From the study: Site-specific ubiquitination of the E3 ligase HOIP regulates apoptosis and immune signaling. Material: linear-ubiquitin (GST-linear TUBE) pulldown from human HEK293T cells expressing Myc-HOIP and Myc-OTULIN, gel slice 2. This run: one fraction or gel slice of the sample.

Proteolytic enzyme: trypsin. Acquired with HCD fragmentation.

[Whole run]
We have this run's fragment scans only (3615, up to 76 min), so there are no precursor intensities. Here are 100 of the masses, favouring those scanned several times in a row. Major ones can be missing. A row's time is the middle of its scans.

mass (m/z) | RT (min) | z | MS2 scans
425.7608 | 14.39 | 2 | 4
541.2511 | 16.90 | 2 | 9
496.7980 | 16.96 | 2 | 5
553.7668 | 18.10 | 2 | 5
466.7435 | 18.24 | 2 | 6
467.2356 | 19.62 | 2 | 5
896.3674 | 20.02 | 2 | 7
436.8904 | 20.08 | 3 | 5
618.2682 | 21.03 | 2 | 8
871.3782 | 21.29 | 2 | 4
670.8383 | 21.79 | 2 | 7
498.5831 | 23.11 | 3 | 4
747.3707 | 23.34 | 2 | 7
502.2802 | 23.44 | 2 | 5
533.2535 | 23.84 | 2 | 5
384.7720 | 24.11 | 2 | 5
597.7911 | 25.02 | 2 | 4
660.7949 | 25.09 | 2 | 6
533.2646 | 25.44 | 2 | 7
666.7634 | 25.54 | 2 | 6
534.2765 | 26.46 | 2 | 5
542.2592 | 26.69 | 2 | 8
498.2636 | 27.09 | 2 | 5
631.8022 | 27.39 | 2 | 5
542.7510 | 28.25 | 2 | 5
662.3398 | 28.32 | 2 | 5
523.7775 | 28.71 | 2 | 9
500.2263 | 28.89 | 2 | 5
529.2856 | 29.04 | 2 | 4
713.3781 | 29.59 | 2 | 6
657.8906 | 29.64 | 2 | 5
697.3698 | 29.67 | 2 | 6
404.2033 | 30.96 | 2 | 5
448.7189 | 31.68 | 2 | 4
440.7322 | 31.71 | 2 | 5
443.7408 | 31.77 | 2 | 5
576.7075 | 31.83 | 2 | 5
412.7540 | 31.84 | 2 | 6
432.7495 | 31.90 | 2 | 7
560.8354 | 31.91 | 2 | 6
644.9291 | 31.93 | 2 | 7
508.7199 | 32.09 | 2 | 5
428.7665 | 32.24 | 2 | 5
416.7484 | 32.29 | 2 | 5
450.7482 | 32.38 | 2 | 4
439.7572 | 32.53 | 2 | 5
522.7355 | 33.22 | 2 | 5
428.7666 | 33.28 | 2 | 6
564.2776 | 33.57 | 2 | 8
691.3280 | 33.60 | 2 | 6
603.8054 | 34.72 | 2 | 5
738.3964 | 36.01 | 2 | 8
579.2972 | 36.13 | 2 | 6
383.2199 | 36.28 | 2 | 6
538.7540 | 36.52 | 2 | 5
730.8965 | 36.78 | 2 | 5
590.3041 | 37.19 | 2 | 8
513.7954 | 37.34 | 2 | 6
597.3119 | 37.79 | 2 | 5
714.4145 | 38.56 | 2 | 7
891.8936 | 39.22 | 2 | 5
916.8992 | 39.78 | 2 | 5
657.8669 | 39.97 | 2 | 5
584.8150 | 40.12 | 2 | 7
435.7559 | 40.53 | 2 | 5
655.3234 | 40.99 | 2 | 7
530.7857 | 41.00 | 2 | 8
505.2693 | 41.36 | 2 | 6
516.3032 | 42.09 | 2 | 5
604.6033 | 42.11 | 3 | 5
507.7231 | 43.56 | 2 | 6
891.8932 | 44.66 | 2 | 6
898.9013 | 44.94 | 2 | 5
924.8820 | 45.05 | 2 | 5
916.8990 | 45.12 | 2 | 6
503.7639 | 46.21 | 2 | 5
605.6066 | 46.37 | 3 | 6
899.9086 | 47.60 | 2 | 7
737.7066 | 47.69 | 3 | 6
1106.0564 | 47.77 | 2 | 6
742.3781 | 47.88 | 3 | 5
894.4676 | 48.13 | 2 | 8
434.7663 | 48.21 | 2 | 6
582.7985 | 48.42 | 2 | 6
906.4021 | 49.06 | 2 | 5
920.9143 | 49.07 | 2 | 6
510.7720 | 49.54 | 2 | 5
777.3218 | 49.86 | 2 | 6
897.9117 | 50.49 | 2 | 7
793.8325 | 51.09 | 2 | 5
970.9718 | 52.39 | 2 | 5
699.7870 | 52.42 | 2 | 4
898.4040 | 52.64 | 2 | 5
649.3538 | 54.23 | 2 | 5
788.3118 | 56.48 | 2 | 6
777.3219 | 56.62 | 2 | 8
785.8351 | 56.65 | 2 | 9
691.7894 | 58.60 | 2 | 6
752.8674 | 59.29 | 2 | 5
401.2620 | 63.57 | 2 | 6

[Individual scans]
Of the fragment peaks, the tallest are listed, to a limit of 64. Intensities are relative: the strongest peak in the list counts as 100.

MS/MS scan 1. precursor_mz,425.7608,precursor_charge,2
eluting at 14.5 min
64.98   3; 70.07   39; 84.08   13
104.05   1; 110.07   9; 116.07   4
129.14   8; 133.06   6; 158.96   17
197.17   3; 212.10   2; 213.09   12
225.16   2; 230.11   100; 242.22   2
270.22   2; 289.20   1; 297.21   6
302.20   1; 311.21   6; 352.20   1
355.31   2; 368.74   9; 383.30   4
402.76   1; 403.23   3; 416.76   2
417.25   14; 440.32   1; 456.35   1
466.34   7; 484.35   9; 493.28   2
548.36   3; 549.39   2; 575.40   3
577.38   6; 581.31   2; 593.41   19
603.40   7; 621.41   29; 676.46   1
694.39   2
Fragment assignments: 621.41 (y5+); 311.21 (y5++); 230.11 (b2+ +TQ); 212.10 (b2-H2O+); 213.09 (b2-NH3+); 416.76 (precursor-H2O++); 417.25 (precursor-NH3++); 84.08 (imm K-NH3)
Proposed sequence: TQKFKAK
Assignment confidence: 25%
From: Ankyrin repeat domain-containing protein 13B (ANKRD13B, Q86YJ7), if the peptide is right

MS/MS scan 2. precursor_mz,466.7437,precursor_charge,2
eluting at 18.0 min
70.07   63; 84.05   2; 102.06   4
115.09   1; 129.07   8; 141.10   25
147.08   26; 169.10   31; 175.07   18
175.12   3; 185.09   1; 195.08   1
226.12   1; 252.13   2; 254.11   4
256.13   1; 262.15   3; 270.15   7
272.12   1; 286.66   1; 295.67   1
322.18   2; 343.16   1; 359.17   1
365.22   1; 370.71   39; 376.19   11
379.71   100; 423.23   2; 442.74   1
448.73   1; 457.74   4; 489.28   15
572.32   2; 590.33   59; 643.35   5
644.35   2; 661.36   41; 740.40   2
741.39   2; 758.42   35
Fragment assignments: 175.12 (y1+ +R); 489.28 (y4+ +ADK); 590.33 (y5+ +T); 295.67 (y5++); 661.36 (y6+ +A); 758.42 (y7+ +P); 379.71 (y7++); 423.23 (y8++ +S); 175.07 (b2+ +SS); 272.12 (b3+ +P); 343.16 (b4+ +A); 572.32 (y5-H2O+); 286.66 (y5-H2O++); 643.35 (y6-H2O+); 322.18 (y6-H2O++); 740.40 (y7-H2O+); 741.39 (y7-NH3+); 370.71 (y7-H2O++); 254.11 (b3-H2O+); 147.08 (a2+); 457.74 (precursor-H2O++); 141.10 (int. PA-CO); 169.10 (int. PA); 185.09 (int. SP); 252.13 (int. PAT-H2O); 256.13 (int. SPA); 270.15 (int. PAT); 70.07 (imm P)
Proposed sequence: SSPATADKR
Assignment confidence: 99%
From: Protein Shroom3 (SHROOM3, Q8TF72)

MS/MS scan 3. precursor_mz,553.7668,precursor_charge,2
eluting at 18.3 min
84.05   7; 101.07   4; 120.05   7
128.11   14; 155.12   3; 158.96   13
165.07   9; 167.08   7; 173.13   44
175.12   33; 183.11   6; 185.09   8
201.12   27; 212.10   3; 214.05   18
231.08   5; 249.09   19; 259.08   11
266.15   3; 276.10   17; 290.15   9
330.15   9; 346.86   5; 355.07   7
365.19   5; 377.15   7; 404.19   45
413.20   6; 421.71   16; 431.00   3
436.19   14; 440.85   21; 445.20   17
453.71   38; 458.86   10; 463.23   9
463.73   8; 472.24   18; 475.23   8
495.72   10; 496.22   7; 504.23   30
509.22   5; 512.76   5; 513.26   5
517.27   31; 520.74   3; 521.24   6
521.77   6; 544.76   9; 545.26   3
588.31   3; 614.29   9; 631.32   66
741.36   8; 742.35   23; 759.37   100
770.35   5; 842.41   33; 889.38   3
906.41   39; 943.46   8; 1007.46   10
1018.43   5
Fragment assignments: 175.12 (y1+ +R); 290.15 (y2+ +D); 404.19 (y3+ +N); 517.27 (y4+ +L); 631.32 (y5+ +N); 759.37 (y6+ +Q); 906.41 (y7+ +M(ox)); 453.71 (y7++); 1007.46 (y8+ +T); 504.23 (y8++); 201.12 (b2+ +VT); 614.29 (y5-NH3+); 741.36 (y6-H2O+); 742.35 (y6-NH3+); 842.41 (y7-CH4SO+); 889.38 (y7-NH3+); 421.71 (y7-CH4SO++); 445.20 (y7-NH3++); 943.46 (y8-CH4SO+); 472.24 (y8-CH4SO++); 495.72 (y8-NH3++); 183.11 (b2-H2O+); 330.15 (b3-H2O+); 173.13 (a2+); 521.77 (precursor-CH4SO++); 544.76 (precursor-H2O++); 545.26 (precursor-NH3++); 231.08 (int. TM(ox)-H2O); 249.09 (int. TM(ox)); 276.10 (int. M(ox)Q); 377.15 (int. TM(ox)Q); 84.05 (imm Q-NH3); 101.07 (imm Q)
Proposed sequence: VTM(ox)QNLNDR
Assignment confidence: 99%
From: Keratin, type I cytoskeletal 16 (KRT16, P08779) (or a close relative), a common contaminant

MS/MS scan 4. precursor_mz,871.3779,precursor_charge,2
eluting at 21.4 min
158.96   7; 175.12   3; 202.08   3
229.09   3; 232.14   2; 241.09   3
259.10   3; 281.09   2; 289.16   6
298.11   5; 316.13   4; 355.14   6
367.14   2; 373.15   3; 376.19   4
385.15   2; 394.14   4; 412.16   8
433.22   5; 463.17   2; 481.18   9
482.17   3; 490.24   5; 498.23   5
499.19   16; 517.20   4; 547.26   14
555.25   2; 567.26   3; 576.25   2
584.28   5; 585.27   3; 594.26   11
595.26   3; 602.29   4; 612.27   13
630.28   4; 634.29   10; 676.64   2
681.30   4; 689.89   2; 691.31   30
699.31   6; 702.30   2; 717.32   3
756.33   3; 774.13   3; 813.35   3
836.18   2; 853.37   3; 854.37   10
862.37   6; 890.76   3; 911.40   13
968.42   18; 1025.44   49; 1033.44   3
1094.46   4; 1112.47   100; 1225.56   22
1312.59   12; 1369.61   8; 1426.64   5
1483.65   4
Fragment assignments: 175.12 (y1+ +R); 232.14 (y2+ +G); 289.16 (y3+ +G); 376.19 (y4+ +S); 433.22 (y5+ +G); 490.24 (y6+ +G); 547.26 (y7+ +G); 634.29 (y8+ +S); 691.31 (y9+ +G); 854.37 (y10+ +Y); 911.40 (y11+ +G); 968.42 (y12+ +G); 1025.44 (y13+ +G); 1112.47 (y14+ +S); 1225.56 (y15+ +I); 1312.59 (y16+ +S); 1369.61 (y17+ +G); 1426.64 (y18+ +G); 1483.65 (y19+ +G); 202.08 (b3+ +GGS); 259.10 (b4+ +G); 316.13 (b5+ +G); 373.15 (b6+ +G); 517.20 (b8+ +GS); 630.28 (b9+ +I); 717.32 (b10+ +S); 1094.46 (y14-H2O+); 241.09 (b4-H2O+); 298.11 (b5-H2O+); 355.14 (b6-H2O+); 412.16 (b7-H2O+); 499.19 (b8-H2O+); 612.27 (b9-H2O+); 699.31 (b10-H2O+); 756.33 (b11-H2O+); 813.35 (b12-H2O+); 1033.44 (b14-H2O+); 602.29 (a9+); 862.37 (precursor-H2O++); 229.09 (int. GGGG)
Proposed sequence: GGSGGGGSISGGGYGSGGGSGGR
Assignment confidence: 99%
From: Keratin, type II cytoskeletal 2 epidermal (KRT2, P35908) (or a close relative), a common contaminant

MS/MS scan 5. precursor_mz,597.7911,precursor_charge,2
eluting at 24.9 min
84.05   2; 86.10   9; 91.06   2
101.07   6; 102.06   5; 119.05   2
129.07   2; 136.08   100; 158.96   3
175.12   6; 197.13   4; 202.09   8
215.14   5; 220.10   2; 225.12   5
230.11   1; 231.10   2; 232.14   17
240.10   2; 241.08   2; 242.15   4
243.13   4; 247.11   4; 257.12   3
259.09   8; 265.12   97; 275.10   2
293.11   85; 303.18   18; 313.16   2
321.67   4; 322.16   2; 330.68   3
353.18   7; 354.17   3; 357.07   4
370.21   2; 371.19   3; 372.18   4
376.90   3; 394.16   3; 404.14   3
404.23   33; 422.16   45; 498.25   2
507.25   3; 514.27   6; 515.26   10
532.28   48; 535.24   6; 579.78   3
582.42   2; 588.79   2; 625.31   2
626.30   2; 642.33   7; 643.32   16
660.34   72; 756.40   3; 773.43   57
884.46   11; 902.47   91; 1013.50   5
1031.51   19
Fragment assignments: 175.12 (y1+ +R); 232.14 (y2+ +G); 303.18 (y3+ +A); 404.23 (y4+ +T); 532.28 (y5+ +Q); 660.34 (y6+ +Q); 330.68 (y6++); 773.43 (y7+ +L); 902.47 (y8+ +E); 1031.51 (y9+ +E); 293.11 (b2+ +YE); 422.16 (b3+ +E); 535.24 (b4+ +L); 514.27 (y5-H2O+); 515.26 (y5-NH3+); 642.33 (y6-H2O+); 643.32 (y6-NH3+); 321.67 (y6-H2O++); 322.16 (y6-NH3++); 756.40 (y7-NH3+); 884.46 (y8-H2O+); 1013.50 (y9-H2O+); 275.10 (b2-H2O+); 404.14 (b3-H2O+); 265.12 (a2+); 394.16 (a3+); 507.25 (a4+); 588.79 (precursor-H2O++); 129.07 (int. AG); 215.14 (int. EL-CO); 225.12 (int. EL-H2O); 230.11 (int. QT); 231.10 (int. EE-CO); 241.08 (int. EE-H2O); 242.15 (int. LQ); 243.13 (int. EL); 257.12 (int. QQ); 259.09 (int. EE); 353.18 (int. ELQ-H2O); 354.17 (int. EEL-H2O); 370.21 (int. LQQ); 371.19 (int. ELQ); 372.18 (int. EEL); 84.05 (imm E-H2O); 86.10 (imm L/I); 101.07 (imm Q); 102.06 (imm E); 136.08 (imm Y)
Proposed sequence: YEELQQTAGR
Assignment confidence: 99%
From: Keratin, type II cytoskeletal 5 (KRT5, P13647) (or a close relative), a common contaminant

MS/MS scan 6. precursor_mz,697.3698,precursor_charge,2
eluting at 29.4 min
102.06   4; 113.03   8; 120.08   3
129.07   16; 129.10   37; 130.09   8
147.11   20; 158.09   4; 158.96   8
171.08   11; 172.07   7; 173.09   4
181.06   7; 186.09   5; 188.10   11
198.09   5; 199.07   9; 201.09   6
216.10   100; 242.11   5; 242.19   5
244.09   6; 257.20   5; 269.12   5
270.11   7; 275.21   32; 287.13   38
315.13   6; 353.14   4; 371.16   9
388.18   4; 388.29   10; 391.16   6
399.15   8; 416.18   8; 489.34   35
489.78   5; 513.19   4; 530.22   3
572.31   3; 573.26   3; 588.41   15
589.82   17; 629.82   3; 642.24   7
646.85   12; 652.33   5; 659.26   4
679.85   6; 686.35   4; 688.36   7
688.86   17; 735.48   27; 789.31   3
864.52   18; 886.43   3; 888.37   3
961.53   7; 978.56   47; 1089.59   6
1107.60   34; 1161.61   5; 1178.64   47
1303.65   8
Fragment assignments: 147.11 (y1+ +K); 275.21 (y2+ +K); 388.29 (y3+ +I); 489.34 (y4+ +T); 588.41 (y5+ +V); 735.48 (y6+ +F); 864.52 (y7+ +E); 978.56 (y8+ +N); 489.78 (y8++); 1107.60 (y9+ +E); 1178.64 (y10+ +A); 589.82 (y10++); 646.85 (y11++ +N); 216.10 (b2+ +TN); 287.13 (b3+ +A); 416.18 (b4+ +E); 530.22 (b5+ +N); 659.26 (b6+ +E); 129.10 (y1-H2O+); 130.09 (y1-NH3+); 257.20 (y2-H2O+); 961.53 (y8-NH3+); 1089.59 (y9-H2O+); 1161.61 (y10-NH3+); 198.09 (b2-H2O+); 199.07 (b2-NH3+); 269.12 (b3-H2O+); 270.11 (b3-NH3+); 399.15 (b4-NH3+); 513.19 (b5-NH3+); 642.24 (b6-NH3+); 789.31 (b7-NH3+); 888.37 (b8-NH3+); 188.10 (a2+); 388.18 (a4+); 688.36 (precursor-H2O++); 688.86 (precursor-NH3++); 158.09 (int. NA-CO); 173.09 (int. AE-CO); 186.09 (int. NA); 201.09 (int. AE); 242.19 (int. IK); 244.09 (int. EN); 315.13 (int. NAE); 391.16 (int. NEF); 102.06 (imm E); 120.08 (imm F)
Proposed sequence: TNAENEFVTIKK
Assignment confidence: 99%
From: Keratin, type II cytoskeletal 1 (KRT1, P04264) (or a close relative), a common contaminant

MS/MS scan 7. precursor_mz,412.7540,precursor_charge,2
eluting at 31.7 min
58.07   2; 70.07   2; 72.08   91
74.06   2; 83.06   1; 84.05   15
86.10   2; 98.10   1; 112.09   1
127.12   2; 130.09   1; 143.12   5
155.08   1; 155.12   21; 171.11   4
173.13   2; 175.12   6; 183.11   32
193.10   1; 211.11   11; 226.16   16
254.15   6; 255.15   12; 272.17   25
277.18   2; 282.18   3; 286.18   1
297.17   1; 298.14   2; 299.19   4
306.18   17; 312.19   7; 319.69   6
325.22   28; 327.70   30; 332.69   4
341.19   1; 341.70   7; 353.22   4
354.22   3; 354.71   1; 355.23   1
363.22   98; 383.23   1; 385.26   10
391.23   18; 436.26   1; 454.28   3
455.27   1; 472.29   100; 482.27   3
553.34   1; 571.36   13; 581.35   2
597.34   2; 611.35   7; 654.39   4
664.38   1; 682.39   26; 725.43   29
Fragment assignments: 175.12 (y1+ +R); 272.17 (y2+ +P); 385.26 (y3+ +L); 472.29 (y4+ +S); 571.36 (y5+ +V); 286.18 (y5++); 654.39 (y6+ +T(-h2o)); 327.70 (y6++); 725.43 (y7+ +A); 363.22 (y7++); 171.11 (b2+ +VA); 254.15 (b3+ +T(-h2o)); 353.22 (b4+ +V); 255.15 (y2-NH3+); 454.28 (y4-H2O+); 277.18 (y5-H2O++); 354.22 (y7-H2O++); 354.71 (y7-NH3++); 143.12 (a2+); 226.16 (a3+); 325.22 (a4+); 155.08 (int. AT(-h2o)); 155.12 (int. T(-h2o)V-CO); 183.11 (int. T(-h2o)V); 341.19 (int. AT(-h2o)VS); 383.23 (int. T(-h2o)VSL); 70.07 (imm P); 72.08 (imm V); 86.10 (imm L/I); 112.09 (imm R-NH3)
Proposed sequence: VAT(-h2o)VSLPR
Assignment confidence: 90%
From: Trypsin (P00761, Sus scrofa), a common contaminant

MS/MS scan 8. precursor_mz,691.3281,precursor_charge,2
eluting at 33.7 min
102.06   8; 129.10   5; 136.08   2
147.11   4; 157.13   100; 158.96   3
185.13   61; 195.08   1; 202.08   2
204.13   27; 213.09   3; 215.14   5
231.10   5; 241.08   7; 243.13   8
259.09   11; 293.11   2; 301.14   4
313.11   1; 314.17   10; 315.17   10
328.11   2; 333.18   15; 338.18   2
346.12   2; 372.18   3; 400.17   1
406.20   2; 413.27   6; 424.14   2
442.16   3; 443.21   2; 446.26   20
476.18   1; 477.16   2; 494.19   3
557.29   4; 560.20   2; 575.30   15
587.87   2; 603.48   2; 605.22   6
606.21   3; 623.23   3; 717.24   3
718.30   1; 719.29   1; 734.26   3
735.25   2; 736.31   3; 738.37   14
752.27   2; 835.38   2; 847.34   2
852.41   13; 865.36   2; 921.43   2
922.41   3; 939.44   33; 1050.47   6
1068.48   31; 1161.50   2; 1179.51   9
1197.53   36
Fragment assignments: 147.11 (y1+ +K); 204.13 (y2+ +G); 333.18 (y3+ +E); 446.26 (y4+ +L); 575.30 (y5+ +E); 738.37 (y6+ +Y); 852.41 (y7+ +N); 939.44 (y8+ +S); 1068.48 (y9+ +E); 1197.53 (y10+ +E); 185.13 (b2+ +AL); 314.17 (b3+ +E); 443.21 (b4+ +E); 129.10 (y1-H2O+); 315.17 (y3-H2O+); 557.29 (y5-H2O+); 835.38 (y7-NH3+); 921.43 (y8-H2O+); 922.41 (y8-NH3+); 1050.47 (y9-H2O+); 1179.51 (y10-H2O+); 1161.50 (b10-NH3+); 157.13 (a2+); 202.08 (int. SN); 215.14 (int. LE-CO); 231.10 (int. EE-CO); 241.08 (int. EE-H2O); 243.13 (int. LE); 259.09 (int. EE); 293.11 (int. YE); 328.11 (int. EES-H2O); 346.12 (int. EES); 372.18 (int. LEE); 406.20 (int. YEL); 494.19 (int. ESNY); 102.06 (imm E); 136.08 (imm Y)
Proposed sequence: ALEESNYELEGK
Assignment confidence: 99%
From: Keratin, type I cytoskeletal 10 (KRT10, P13645) (or a close relative), a common contaminant

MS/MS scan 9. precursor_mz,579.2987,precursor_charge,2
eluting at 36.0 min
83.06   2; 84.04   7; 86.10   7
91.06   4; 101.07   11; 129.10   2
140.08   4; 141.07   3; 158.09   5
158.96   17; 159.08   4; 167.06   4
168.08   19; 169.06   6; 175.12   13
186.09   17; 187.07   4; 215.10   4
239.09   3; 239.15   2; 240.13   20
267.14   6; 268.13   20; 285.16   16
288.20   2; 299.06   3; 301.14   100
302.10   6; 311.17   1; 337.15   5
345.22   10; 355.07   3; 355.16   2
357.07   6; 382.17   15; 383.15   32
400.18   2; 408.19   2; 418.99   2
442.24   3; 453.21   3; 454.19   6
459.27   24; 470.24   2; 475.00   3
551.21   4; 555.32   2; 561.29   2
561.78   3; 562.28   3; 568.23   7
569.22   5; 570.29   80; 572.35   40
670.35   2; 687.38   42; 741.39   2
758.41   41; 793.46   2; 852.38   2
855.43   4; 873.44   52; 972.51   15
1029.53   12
Fragment assignments: 175.12 (y1+ +R); 288.20 (y2+ +L); 345.22 (y3+ +G); 459.27 (y4+ +N); 572.35 (y5+ +I); 687.38 (y6+ +D); 758.41 (y7+ +A); 873.44 (y8+ +D); 972.51 (y9+ +V); 1029.53 (y10+ +G); 186.09 (b2+ +QG); 285.16 (b3+ +V); 400.18 (b4+ +D); 442.24 (y4-NH3+); 555.32 (y5-NH3+); 670.35 (y6-NH3+); 741.39 (y7-NH3+); 855.43 (y8-H2O+); 168.08 (b2-H2O+); 169.06 (b2-NH3+); 267.14 (b3-H2O+); 268.13 (b3-NH3+); 382.17 (b4-H2O+); 383.15 (b4-NH3+); 453.21 (b5-H2O+); 454.19 (b5-NH3+); 568.23 (b6-H2O+); 569.22 (b6-NH3+); 852.38 (b9-H2O+); 101.07 (a1+); 158.09 (a2+); 570.29 (precursor-H2O++); 159.08 (int. DA-CO); 187.07 (int. DA); 215.10 (int. VD); 302.10 (int. DAD); 84.04 (imm Q-NH3); 86.10 (imm L/I)
Proposed sequence: QGVDADINGLR
Assignment confidence: 99%
From: Keratin, type I cytoskeletal 9 (KRT9, P35527) (or a close relative), a common contaminant

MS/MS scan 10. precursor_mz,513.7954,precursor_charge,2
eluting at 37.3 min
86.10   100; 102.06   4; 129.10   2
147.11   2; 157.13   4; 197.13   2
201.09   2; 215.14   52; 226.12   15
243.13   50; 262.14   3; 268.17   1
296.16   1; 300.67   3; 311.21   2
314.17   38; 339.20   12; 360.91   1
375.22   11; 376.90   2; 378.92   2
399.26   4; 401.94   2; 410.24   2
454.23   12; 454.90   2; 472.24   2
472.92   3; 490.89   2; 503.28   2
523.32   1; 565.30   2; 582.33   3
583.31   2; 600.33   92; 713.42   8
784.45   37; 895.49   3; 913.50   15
Fragment assignments: 147.11 (y1+ +K); 262.14 (y2+ +D); 375.22 (y3+ +I); 503.28 (y4+ +Q); 600.33 (y5+ +P); 300.67 (y5++); 713.42 (y6+ +I); 784.45 (y7+ +A); 913.50 (y8+ +E); 243.13 (b2+ +IE); 314.17 (b3+ +A); 129.10 (y1-H2O+); 582.33 (y5-H2O+); 895.49 (y8-H2O+); 296.16 (b3-H2O+); 215.14 (a2+); 201.09 (int. EA); 226.12 (int. PQ); 339.20 (int. IPQ); 410.24 (int. AIPQ); 454.23 (int. PQID); 86.10 (imm L/I); 102.06 (imm E)
Proposed sequence: IEAIPQIDK
Assignment confidence: 99%
From: Glutathione S-transferase class-mu 26 kDa isozyme (P08515, Schistosoma japonicum)

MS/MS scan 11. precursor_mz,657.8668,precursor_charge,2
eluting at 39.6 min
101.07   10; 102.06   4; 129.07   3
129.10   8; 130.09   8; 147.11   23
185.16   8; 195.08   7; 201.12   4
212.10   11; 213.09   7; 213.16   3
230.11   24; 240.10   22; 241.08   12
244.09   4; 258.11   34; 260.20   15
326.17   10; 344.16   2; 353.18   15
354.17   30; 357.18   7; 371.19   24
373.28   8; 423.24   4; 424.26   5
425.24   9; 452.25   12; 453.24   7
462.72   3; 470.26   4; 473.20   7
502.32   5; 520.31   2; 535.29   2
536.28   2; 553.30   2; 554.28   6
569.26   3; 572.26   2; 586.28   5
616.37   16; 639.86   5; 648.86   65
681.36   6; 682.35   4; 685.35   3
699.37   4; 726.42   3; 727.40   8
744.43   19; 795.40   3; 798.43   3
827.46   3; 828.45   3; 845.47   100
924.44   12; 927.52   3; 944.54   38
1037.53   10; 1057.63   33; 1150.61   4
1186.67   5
Fragment assignments: 147.11 (y1+ +K); 260.20 (y2+ +L); 373.28 (y3+ +L); 502.32 (y4+ +E); 616.37 (y5+ +N); 744.43 (y6+ +Q); 845.47 (y7+ +T); 423.24 (y7++); 944.54 (y8+ +V); 1057.63 (y9+ +L); 1186.67 (y10+ +E); 258.11 (b2+ +QE); 371.19 (b3+ +L); 470.26 (b4+ +V); 699.37 (b6+ +TQ); 129.10 (y1-H2O+); 130.09 (y1-NH3+); 726.42 (y6-H2O+); 727.40 (y6-NH3+); 827.46 (y7-H2O+); 828.45 (y7-NH3+); 927.52 (y8-NH3+); 520.31 (y9-H2O++); 240.10 (b2-H2O+); 241.08 (b2-NH3+); 353.18 (b3-H2O+); 354.17 (b3-NH3+); 452.25 (b4-H2O+); 453.24 (b4-NH3+); 553.30 (b5-H2O+); 554.28 (b5-NH3+); 681.36 (b6-H2O+); 682.35 (b6-NH3+); 795.40 (b7-H2O+); 924.44 (b8-H2O+); 1037.53 (b9-H2O+); 1150.61 (b10-H2O+); 101.07 (a1+); 230.11 (a2+); 648.86 (precursor-H2O++); 185.16 (int. LV-CO); 201.12 (int. VT); 213.16 (int. LV); 244.09 (int. NE); 344.16 (int. TQN); 357.18 (int. NEL); 473.20 (int. TQNE); 102.06 (imm E)
Proposed sequence: QELVTQNELLK
Assignment confidence: 99%
From: TNFAIP3-interacting protein 1 (TNIP1, Q15025)

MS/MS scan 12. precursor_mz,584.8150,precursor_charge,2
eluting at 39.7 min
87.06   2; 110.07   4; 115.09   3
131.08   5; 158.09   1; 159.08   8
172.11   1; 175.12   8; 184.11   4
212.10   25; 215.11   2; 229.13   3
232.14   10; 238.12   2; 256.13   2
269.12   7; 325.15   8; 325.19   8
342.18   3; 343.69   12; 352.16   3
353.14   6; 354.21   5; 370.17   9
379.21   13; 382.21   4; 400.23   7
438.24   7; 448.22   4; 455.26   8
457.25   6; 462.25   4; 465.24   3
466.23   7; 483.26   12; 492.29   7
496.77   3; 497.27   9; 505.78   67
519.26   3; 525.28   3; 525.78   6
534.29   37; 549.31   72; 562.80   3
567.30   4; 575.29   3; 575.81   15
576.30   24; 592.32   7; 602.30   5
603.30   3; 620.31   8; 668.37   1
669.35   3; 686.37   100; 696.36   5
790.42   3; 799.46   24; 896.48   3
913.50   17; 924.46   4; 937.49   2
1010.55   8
Fragment assignments: 175.12 (y1+ +R); 232.14 (y2+ +G); 379.21 (y3+ +F); 492.29 (y4+ +L); 549.31 (y5+ +G); 686.37 (y6+ +H); 343.69 (y6++); 799.46 (y7+ +L); 400.23 (y7++); 913.50 (y8+ +N); 457.25 (y8++); 1010.55 (y9+ +P); 505.78 (y9++); 534.29 (y10++ +G); 159.08 (b2+ +TG); 256.13 (b3+ +P); 370.17 (b4+ +N); 483.26 (b5+ +L); 620.31 (b6+ +H); 790.42 (b8+ +GL); 937.49 (b9+ +F); 158.09 (y1-NH3+); 215.11 (y2-NH3+); 669.35 (y6-NH3+); 896.48 (y8-NH3+); 497.27 (y9-NH3++); 525.78 (y10-NH3++); 238.12 (b3-H2O+); 352.16 (b4-H2O+); 353.14 (b4-NH3+); 465.24 (b5-H2O+); 466.23 (b5-NH3+); 602.30 (b6-H2O+); 131.08 (a2+); 342.18 (a4+); 455.26 (a5+); 592.32 (a6+); 575.81 (precursor-H2O++); 576.30 (precursor-NH3++); 184.11 (int. PN-CO); 212.10 (int. PN); 269.12 (int. GPN); 325.19 (int. PNL); 382.21 (int. GPNL); 462.25 (int. PNLH); 519.26 (int. PNLHG); 87.06 (imm N); 110.07 (imm H)
Proposed sequence: TGPNLHGLFGR
Assignment confidence: 99%
From: Cytochrome c (CYCS, P62894, Bos taurus), a common contaminant

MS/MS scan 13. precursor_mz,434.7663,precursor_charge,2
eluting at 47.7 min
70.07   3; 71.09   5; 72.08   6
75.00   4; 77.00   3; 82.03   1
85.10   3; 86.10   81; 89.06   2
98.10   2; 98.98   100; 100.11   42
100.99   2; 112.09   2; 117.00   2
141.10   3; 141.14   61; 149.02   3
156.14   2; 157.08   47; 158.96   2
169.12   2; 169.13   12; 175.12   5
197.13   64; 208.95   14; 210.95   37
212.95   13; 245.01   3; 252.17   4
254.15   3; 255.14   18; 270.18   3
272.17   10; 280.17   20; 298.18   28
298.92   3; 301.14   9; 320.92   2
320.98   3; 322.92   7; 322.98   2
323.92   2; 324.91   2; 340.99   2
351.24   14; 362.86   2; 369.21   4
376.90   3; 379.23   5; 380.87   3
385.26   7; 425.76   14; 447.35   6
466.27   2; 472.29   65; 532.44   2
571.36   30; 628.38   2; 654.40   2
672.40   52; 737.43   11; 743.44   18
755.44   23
Fragment assignments: 175.12 (y1+ +R); 272.17 (y2+ +P); 472.29 (y4+ +IS); 571.36 (y5+ +V); 755.44 (y7+ +SP); 298.18 (b3+ +LSP); 255.14 (y2-NH3+); 737.43 (y7-H2O+); 280.17 (b3-H2O+); 379.23 (b4-H2O+); 270.18 (a3+); 425.76 (precursor-H2O++); 70.07 (imm P); 72.08 (imm V); 86.10 (imm L/I); 112.09 (imm R-NH3)
Proposed sequence: LSPVISPR
Assignment confidence: 85%
Close rivals: LSPVSIPR (confidence 10%)
These differ by one swap of neighbours.
From: Isoform 5 of 3',5'-cyclic-AMP phosphodiesterase 4D (PDE4D, Q08499-6) (or a close relative)

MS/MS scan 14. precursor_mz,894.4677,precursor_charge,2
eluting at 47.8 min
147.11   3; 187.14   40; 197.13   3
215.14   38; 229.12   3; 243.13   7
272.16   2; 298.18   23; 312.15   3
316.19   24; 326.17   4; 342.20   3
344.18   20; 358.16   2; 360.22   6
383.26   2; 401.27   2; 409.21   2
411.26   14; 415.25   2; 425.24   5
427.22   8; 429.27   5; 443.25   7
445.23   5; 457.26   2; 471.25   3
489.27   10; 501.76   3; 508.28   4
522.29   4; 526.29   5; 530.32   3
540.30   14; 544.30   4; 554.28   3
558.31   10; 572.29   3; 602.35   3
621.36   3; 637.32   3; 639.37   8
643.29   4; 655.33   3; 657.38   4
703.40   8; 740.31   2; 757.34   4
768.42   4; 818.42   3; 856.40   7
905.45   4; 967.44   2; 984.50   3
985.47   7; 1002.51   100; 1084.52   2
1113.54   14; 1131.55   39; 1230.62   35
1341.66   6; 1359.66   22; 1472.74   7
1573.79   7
Fragment assignments: 147.11 (y1+ +K); 360.22 (y3+ +NV); 489.27 (y4+ +E); 602.35 (y5+ +I); 703.40 (y6+ +T); 818.42 (y7+ +D); 905.45 (y8+ +S); 1002.51 (y9+ +P); 501.76 (y9++); 1131.55 (y10+ +E); 1230.62 (y11+ +V); 1359.66 (y12+ +E); 1472.74 (y13+ +L); 1573.79 (y14+ +T); 215.14 (b2+ +TI); 316.19 (b3+ +T); 429.27 (b4+ +L); 558.31 (b5+ +E); 657.38 (b6+ +V); 984.50 (y9-H2O+); 1113.54 (y10-H2O+); 1341.66 (y12-H2O+); 197.13 (b2-H2O+); 298.18 (b3-H2O+); 411.26 (b4-H2O+); 540.30 (b5-H2O+); 639.37 (b6-H2O+); 768.42 (b7-H2O+); 187.14 (a2+); 401.27 (a4+); 530.32 (a5+); 229.12 (int. EV); 243.13 (int. LE); 326.17 (int. VEP); 342.20 (int. LEV); 344.18 (int. TLE); 358.16 (int. EVE); 443.25 (int. TLEV); 457.26 (int. ITLE); 643.29 (int. PSDTIE)
Proposed sequence: TITLEVEPSDTIENVK
Assignment confidence: 99%
From: Polyubiquitin-C (UBC, P0CG48) (or a close relative)

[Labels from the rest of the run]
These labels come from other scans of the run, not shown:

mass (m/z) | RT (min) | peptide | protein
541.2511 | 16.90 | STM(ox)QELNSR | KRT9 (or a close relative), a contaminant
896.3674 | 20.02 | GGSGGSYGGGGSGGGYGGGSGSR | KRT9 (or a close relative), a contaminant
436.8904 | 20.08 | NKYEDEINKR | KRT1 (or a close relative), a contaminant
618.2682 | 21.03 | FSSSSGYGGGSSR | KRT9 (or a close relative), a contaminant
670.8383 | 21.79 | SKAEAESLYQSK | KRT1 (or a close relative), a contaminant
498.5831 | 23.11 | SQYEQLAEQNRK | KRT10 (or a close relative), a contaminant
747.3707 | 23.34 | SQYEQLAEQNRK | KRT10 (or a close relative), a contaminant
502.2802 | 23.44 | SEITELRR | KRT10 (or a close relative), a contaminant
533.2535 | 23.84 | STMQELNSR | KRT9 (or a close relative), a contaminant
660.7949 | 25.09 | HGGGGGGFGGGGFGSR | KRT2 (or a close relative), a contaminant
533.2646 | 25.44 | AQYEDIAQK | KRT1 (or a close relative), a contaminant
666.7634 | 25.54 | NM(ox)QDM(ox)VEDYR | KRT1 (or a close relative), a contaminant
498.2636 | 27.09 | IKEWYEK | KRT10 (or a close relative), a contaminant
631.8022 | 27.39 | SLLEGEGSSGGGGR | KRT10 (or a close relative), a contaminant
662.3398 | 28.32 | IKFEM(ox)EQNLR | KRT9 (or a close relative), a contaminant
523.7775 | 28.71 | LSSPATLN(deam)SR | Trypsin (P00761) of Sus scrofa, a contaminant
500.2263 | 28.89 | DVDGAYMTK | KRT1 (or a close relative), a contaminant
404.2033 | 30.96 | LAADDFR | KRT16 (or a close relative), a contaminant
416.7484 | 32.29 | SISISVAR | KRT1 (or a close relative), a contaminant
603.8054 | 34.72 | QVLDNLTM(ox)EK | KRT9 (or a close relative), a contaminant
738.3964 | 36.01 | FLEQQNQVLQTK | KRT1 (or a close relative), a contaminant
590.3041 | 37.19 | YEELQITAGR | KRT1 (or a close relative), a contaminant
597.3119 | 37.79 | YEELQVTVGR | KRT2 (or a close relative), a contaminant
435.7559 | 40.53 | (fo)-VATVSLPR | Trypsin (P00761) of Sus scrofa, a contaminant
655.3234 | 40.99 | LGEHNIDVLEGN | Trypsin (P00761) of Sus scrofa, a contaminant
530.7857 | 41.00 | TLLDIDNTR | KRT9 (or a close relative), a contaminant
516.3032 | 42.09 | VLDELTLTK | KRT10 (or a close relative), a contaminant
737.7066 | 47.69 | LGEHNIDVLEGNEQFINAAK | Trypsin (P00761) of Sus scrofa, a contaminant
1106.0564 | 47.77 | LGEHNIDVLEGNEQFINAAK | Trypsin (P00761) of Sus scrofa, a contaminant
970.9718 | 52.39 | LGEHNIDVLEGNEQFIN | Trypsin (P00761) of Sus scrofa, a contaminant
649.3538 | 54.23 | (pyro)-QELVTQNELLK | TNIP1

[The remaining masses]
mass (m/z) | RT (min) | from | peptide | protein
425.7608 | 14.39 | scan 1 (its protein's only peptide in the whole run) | TQKFKAK (only a guess) | ANKRD13B, if the peptide is right (rests on one peptide)
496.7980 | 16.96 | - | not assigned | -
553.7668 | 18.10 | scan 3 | VTM(ox)QNLNDR | KRT16 (or a close relative), a contaminant
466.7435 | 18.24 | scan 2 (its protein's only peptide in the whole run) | SSPATADKR | SHROOM3 (rests on one peptide)
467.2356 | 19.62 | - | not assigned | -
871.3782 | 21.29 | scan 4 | GGSGGGGSISGGGYGSGGGSGGR | KRT2 (or a close relative), a contaminant
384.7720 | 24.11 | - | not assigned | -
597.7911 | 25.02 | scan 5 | YEELQQTAGR | KRT5 (or a close relative), a contaminant
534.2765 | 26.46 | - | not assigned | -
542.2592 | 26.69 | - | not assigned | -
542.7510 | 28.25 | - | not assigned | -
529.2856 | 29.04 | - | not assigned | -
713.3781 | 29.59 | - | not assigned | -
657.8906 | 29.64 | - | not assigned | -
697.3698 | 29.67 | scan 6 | TNAENEFVTIKK | KRT1 (or a close relative), a contaminant
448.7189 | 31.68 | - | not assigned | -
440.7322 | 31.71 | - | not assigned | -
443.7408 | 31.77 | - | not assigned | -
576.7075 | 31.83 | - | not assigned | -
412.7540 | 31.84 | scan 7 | VAT(-h2o)VSLPR | Trypsin (P00761) of Sus scrofa, a contaminant
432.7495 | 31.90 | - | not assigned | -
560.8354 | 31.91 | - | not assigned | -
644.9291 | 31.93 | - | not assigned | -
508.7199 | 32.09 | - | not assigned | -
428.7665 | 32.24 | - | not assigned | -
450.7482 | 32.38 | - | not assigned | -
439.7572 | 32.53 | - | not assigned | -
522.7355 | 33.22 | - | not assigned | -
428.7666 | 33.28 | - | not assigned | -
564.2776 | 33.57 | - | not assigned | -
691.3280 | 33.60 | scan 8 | ALEESNYELEGK | KRT10 (or a close relative), a contaminant
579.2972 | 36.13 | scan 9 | QGVDADINGLR | KRT9 (or a close relative), a contaminant
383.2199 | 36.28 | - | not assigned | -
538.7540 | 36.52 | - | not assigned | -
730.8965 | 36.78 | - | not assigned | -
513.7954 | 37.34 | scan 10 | IEAIPQIDK | Glutathione S-transferase class-mu 26 kDa isozyme (P08515)
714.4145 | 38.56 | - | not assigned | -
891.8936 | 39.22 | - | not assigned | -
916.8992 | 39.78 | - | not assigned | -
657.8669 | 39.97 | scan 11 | QELVTQNELLK | TNIP1
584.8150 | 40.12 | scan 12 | TGPNLHGLFGR | CYCS of Bos taurus, a contaminant
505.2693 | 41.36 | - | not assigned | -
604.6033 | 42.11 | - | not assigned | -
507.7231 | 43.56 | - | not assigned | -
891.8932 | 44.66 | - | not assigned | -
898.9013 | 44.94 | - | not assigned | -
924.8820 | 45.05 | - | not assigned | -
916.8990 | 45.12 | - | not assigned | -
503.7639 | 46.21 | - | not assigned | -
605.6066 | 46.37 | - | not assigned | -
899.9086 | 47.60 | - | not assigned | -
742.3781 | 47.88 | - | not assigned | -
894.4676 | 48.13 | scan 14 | TITLEVEPSDTIENVK | UBC (or a close relative)
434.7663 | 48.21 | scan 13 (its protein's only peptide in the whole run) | LSPVISPR | PDE4D (or a close relative) (rests on one peptide)
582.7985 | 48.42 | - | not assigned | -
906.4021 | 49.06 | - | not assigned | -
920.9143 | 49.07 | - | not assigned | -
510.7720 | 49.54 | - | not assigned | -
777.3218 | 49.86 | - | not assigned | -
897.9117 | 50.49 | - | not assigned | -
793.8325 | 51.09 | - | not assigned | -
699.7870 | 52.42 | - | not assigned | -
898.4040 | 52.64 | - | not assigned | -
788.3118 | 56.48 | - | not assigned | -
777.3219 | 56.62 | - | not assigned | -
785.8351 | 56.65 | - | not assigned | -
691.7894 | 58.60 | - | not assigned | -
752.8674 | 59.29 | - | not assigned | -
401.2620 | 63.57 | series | likely an ethoxylated polymer, in a series with steps of C2H4O | -

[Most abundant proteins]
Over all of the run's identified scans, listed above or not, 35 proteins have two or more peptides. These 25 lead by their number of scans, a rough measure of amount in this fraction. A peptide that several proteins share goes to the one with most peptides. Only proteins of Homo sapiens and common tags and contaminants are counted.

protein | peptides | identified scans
Trypsin (P00761, Sus scrofa), a common contaminant | 15 | 350
Keratin, type II cytoskeletal 1 (KRT1, P04264), a common contaminant | 40 | 185
Keratin, type I cytoskeletal 9 (KRT9, P35527), a common contaminant | 21 | 137
Keratin, type I cytoskeletal 10 (KRT10, P13645), a common contaminant | 24 | 109
Polyubiquitin-C (UBC, P0CG48) (or a close relative) | 7 | 105
Keratin, type II cytoskeletal 2 epidermal (KRT2, P35908), a common contaminant | 29 | 84
Glutathione S-transferase class-mu 26 kDa isozyme (P08515, Schistosoma japonicum) | 15 | 50
TNFAIP3-interacting protein 1 (TNIP1, Q15025) | 4 | 41
Cytochrome c (CYCS, P62894, Bos taurus), a common contaminant | 8 | 35
Hornerin (HRNR, Q86YZ3), a common contaminant | 11 | 32
E3 ubiquitin-protein ligase RNF31 (RNF31, Q96EP0) | 16 | 30
Keratin, type I cytoskeletal 16 (KRT16, P08779), a common contaminant | 9 | 30
Keratin, type II cytoskeletal 5 (KRT5, P13647), a common contaminant | 10 | 18
Dermcidin (DCD, P81605), a common contaminant | 6 | 14
Albumin (ALB, P02769, Bos taurus), a common contaminant | 8 | 11
Keratin, type I cytoskeletal 14 (KRT14, P02533), a common contaminant | 5 | 11
Desmoplakin (DSP, P15924) | 8 | 9
Alpha-enolase (ENO1, P06733) | 4 | 6
Lysozyme C (LYZ, P00698, Gallus gallus), a common contaminant | 3 | 5
Keratin, type II cytoskeletal 6B (KRT6B, P04259) (or a close relative), a common contaminant | 2 | 5
Keratinocyte proline-rich protein (KPRP, Q5T749), a common contaminant | 4 | 4
Actin, cytoplasmic 2 (ACTG1, P63261) (or a close relative) | 3 | 4
Filaggrin-2 (FLG2, Q5D862), a common contaminant | 3 | 4
Histone H4 (H4C1, P62805) | 2 | 4
Phosphoglycerate kinase 1 (PGK1, P00558) | 3 | 3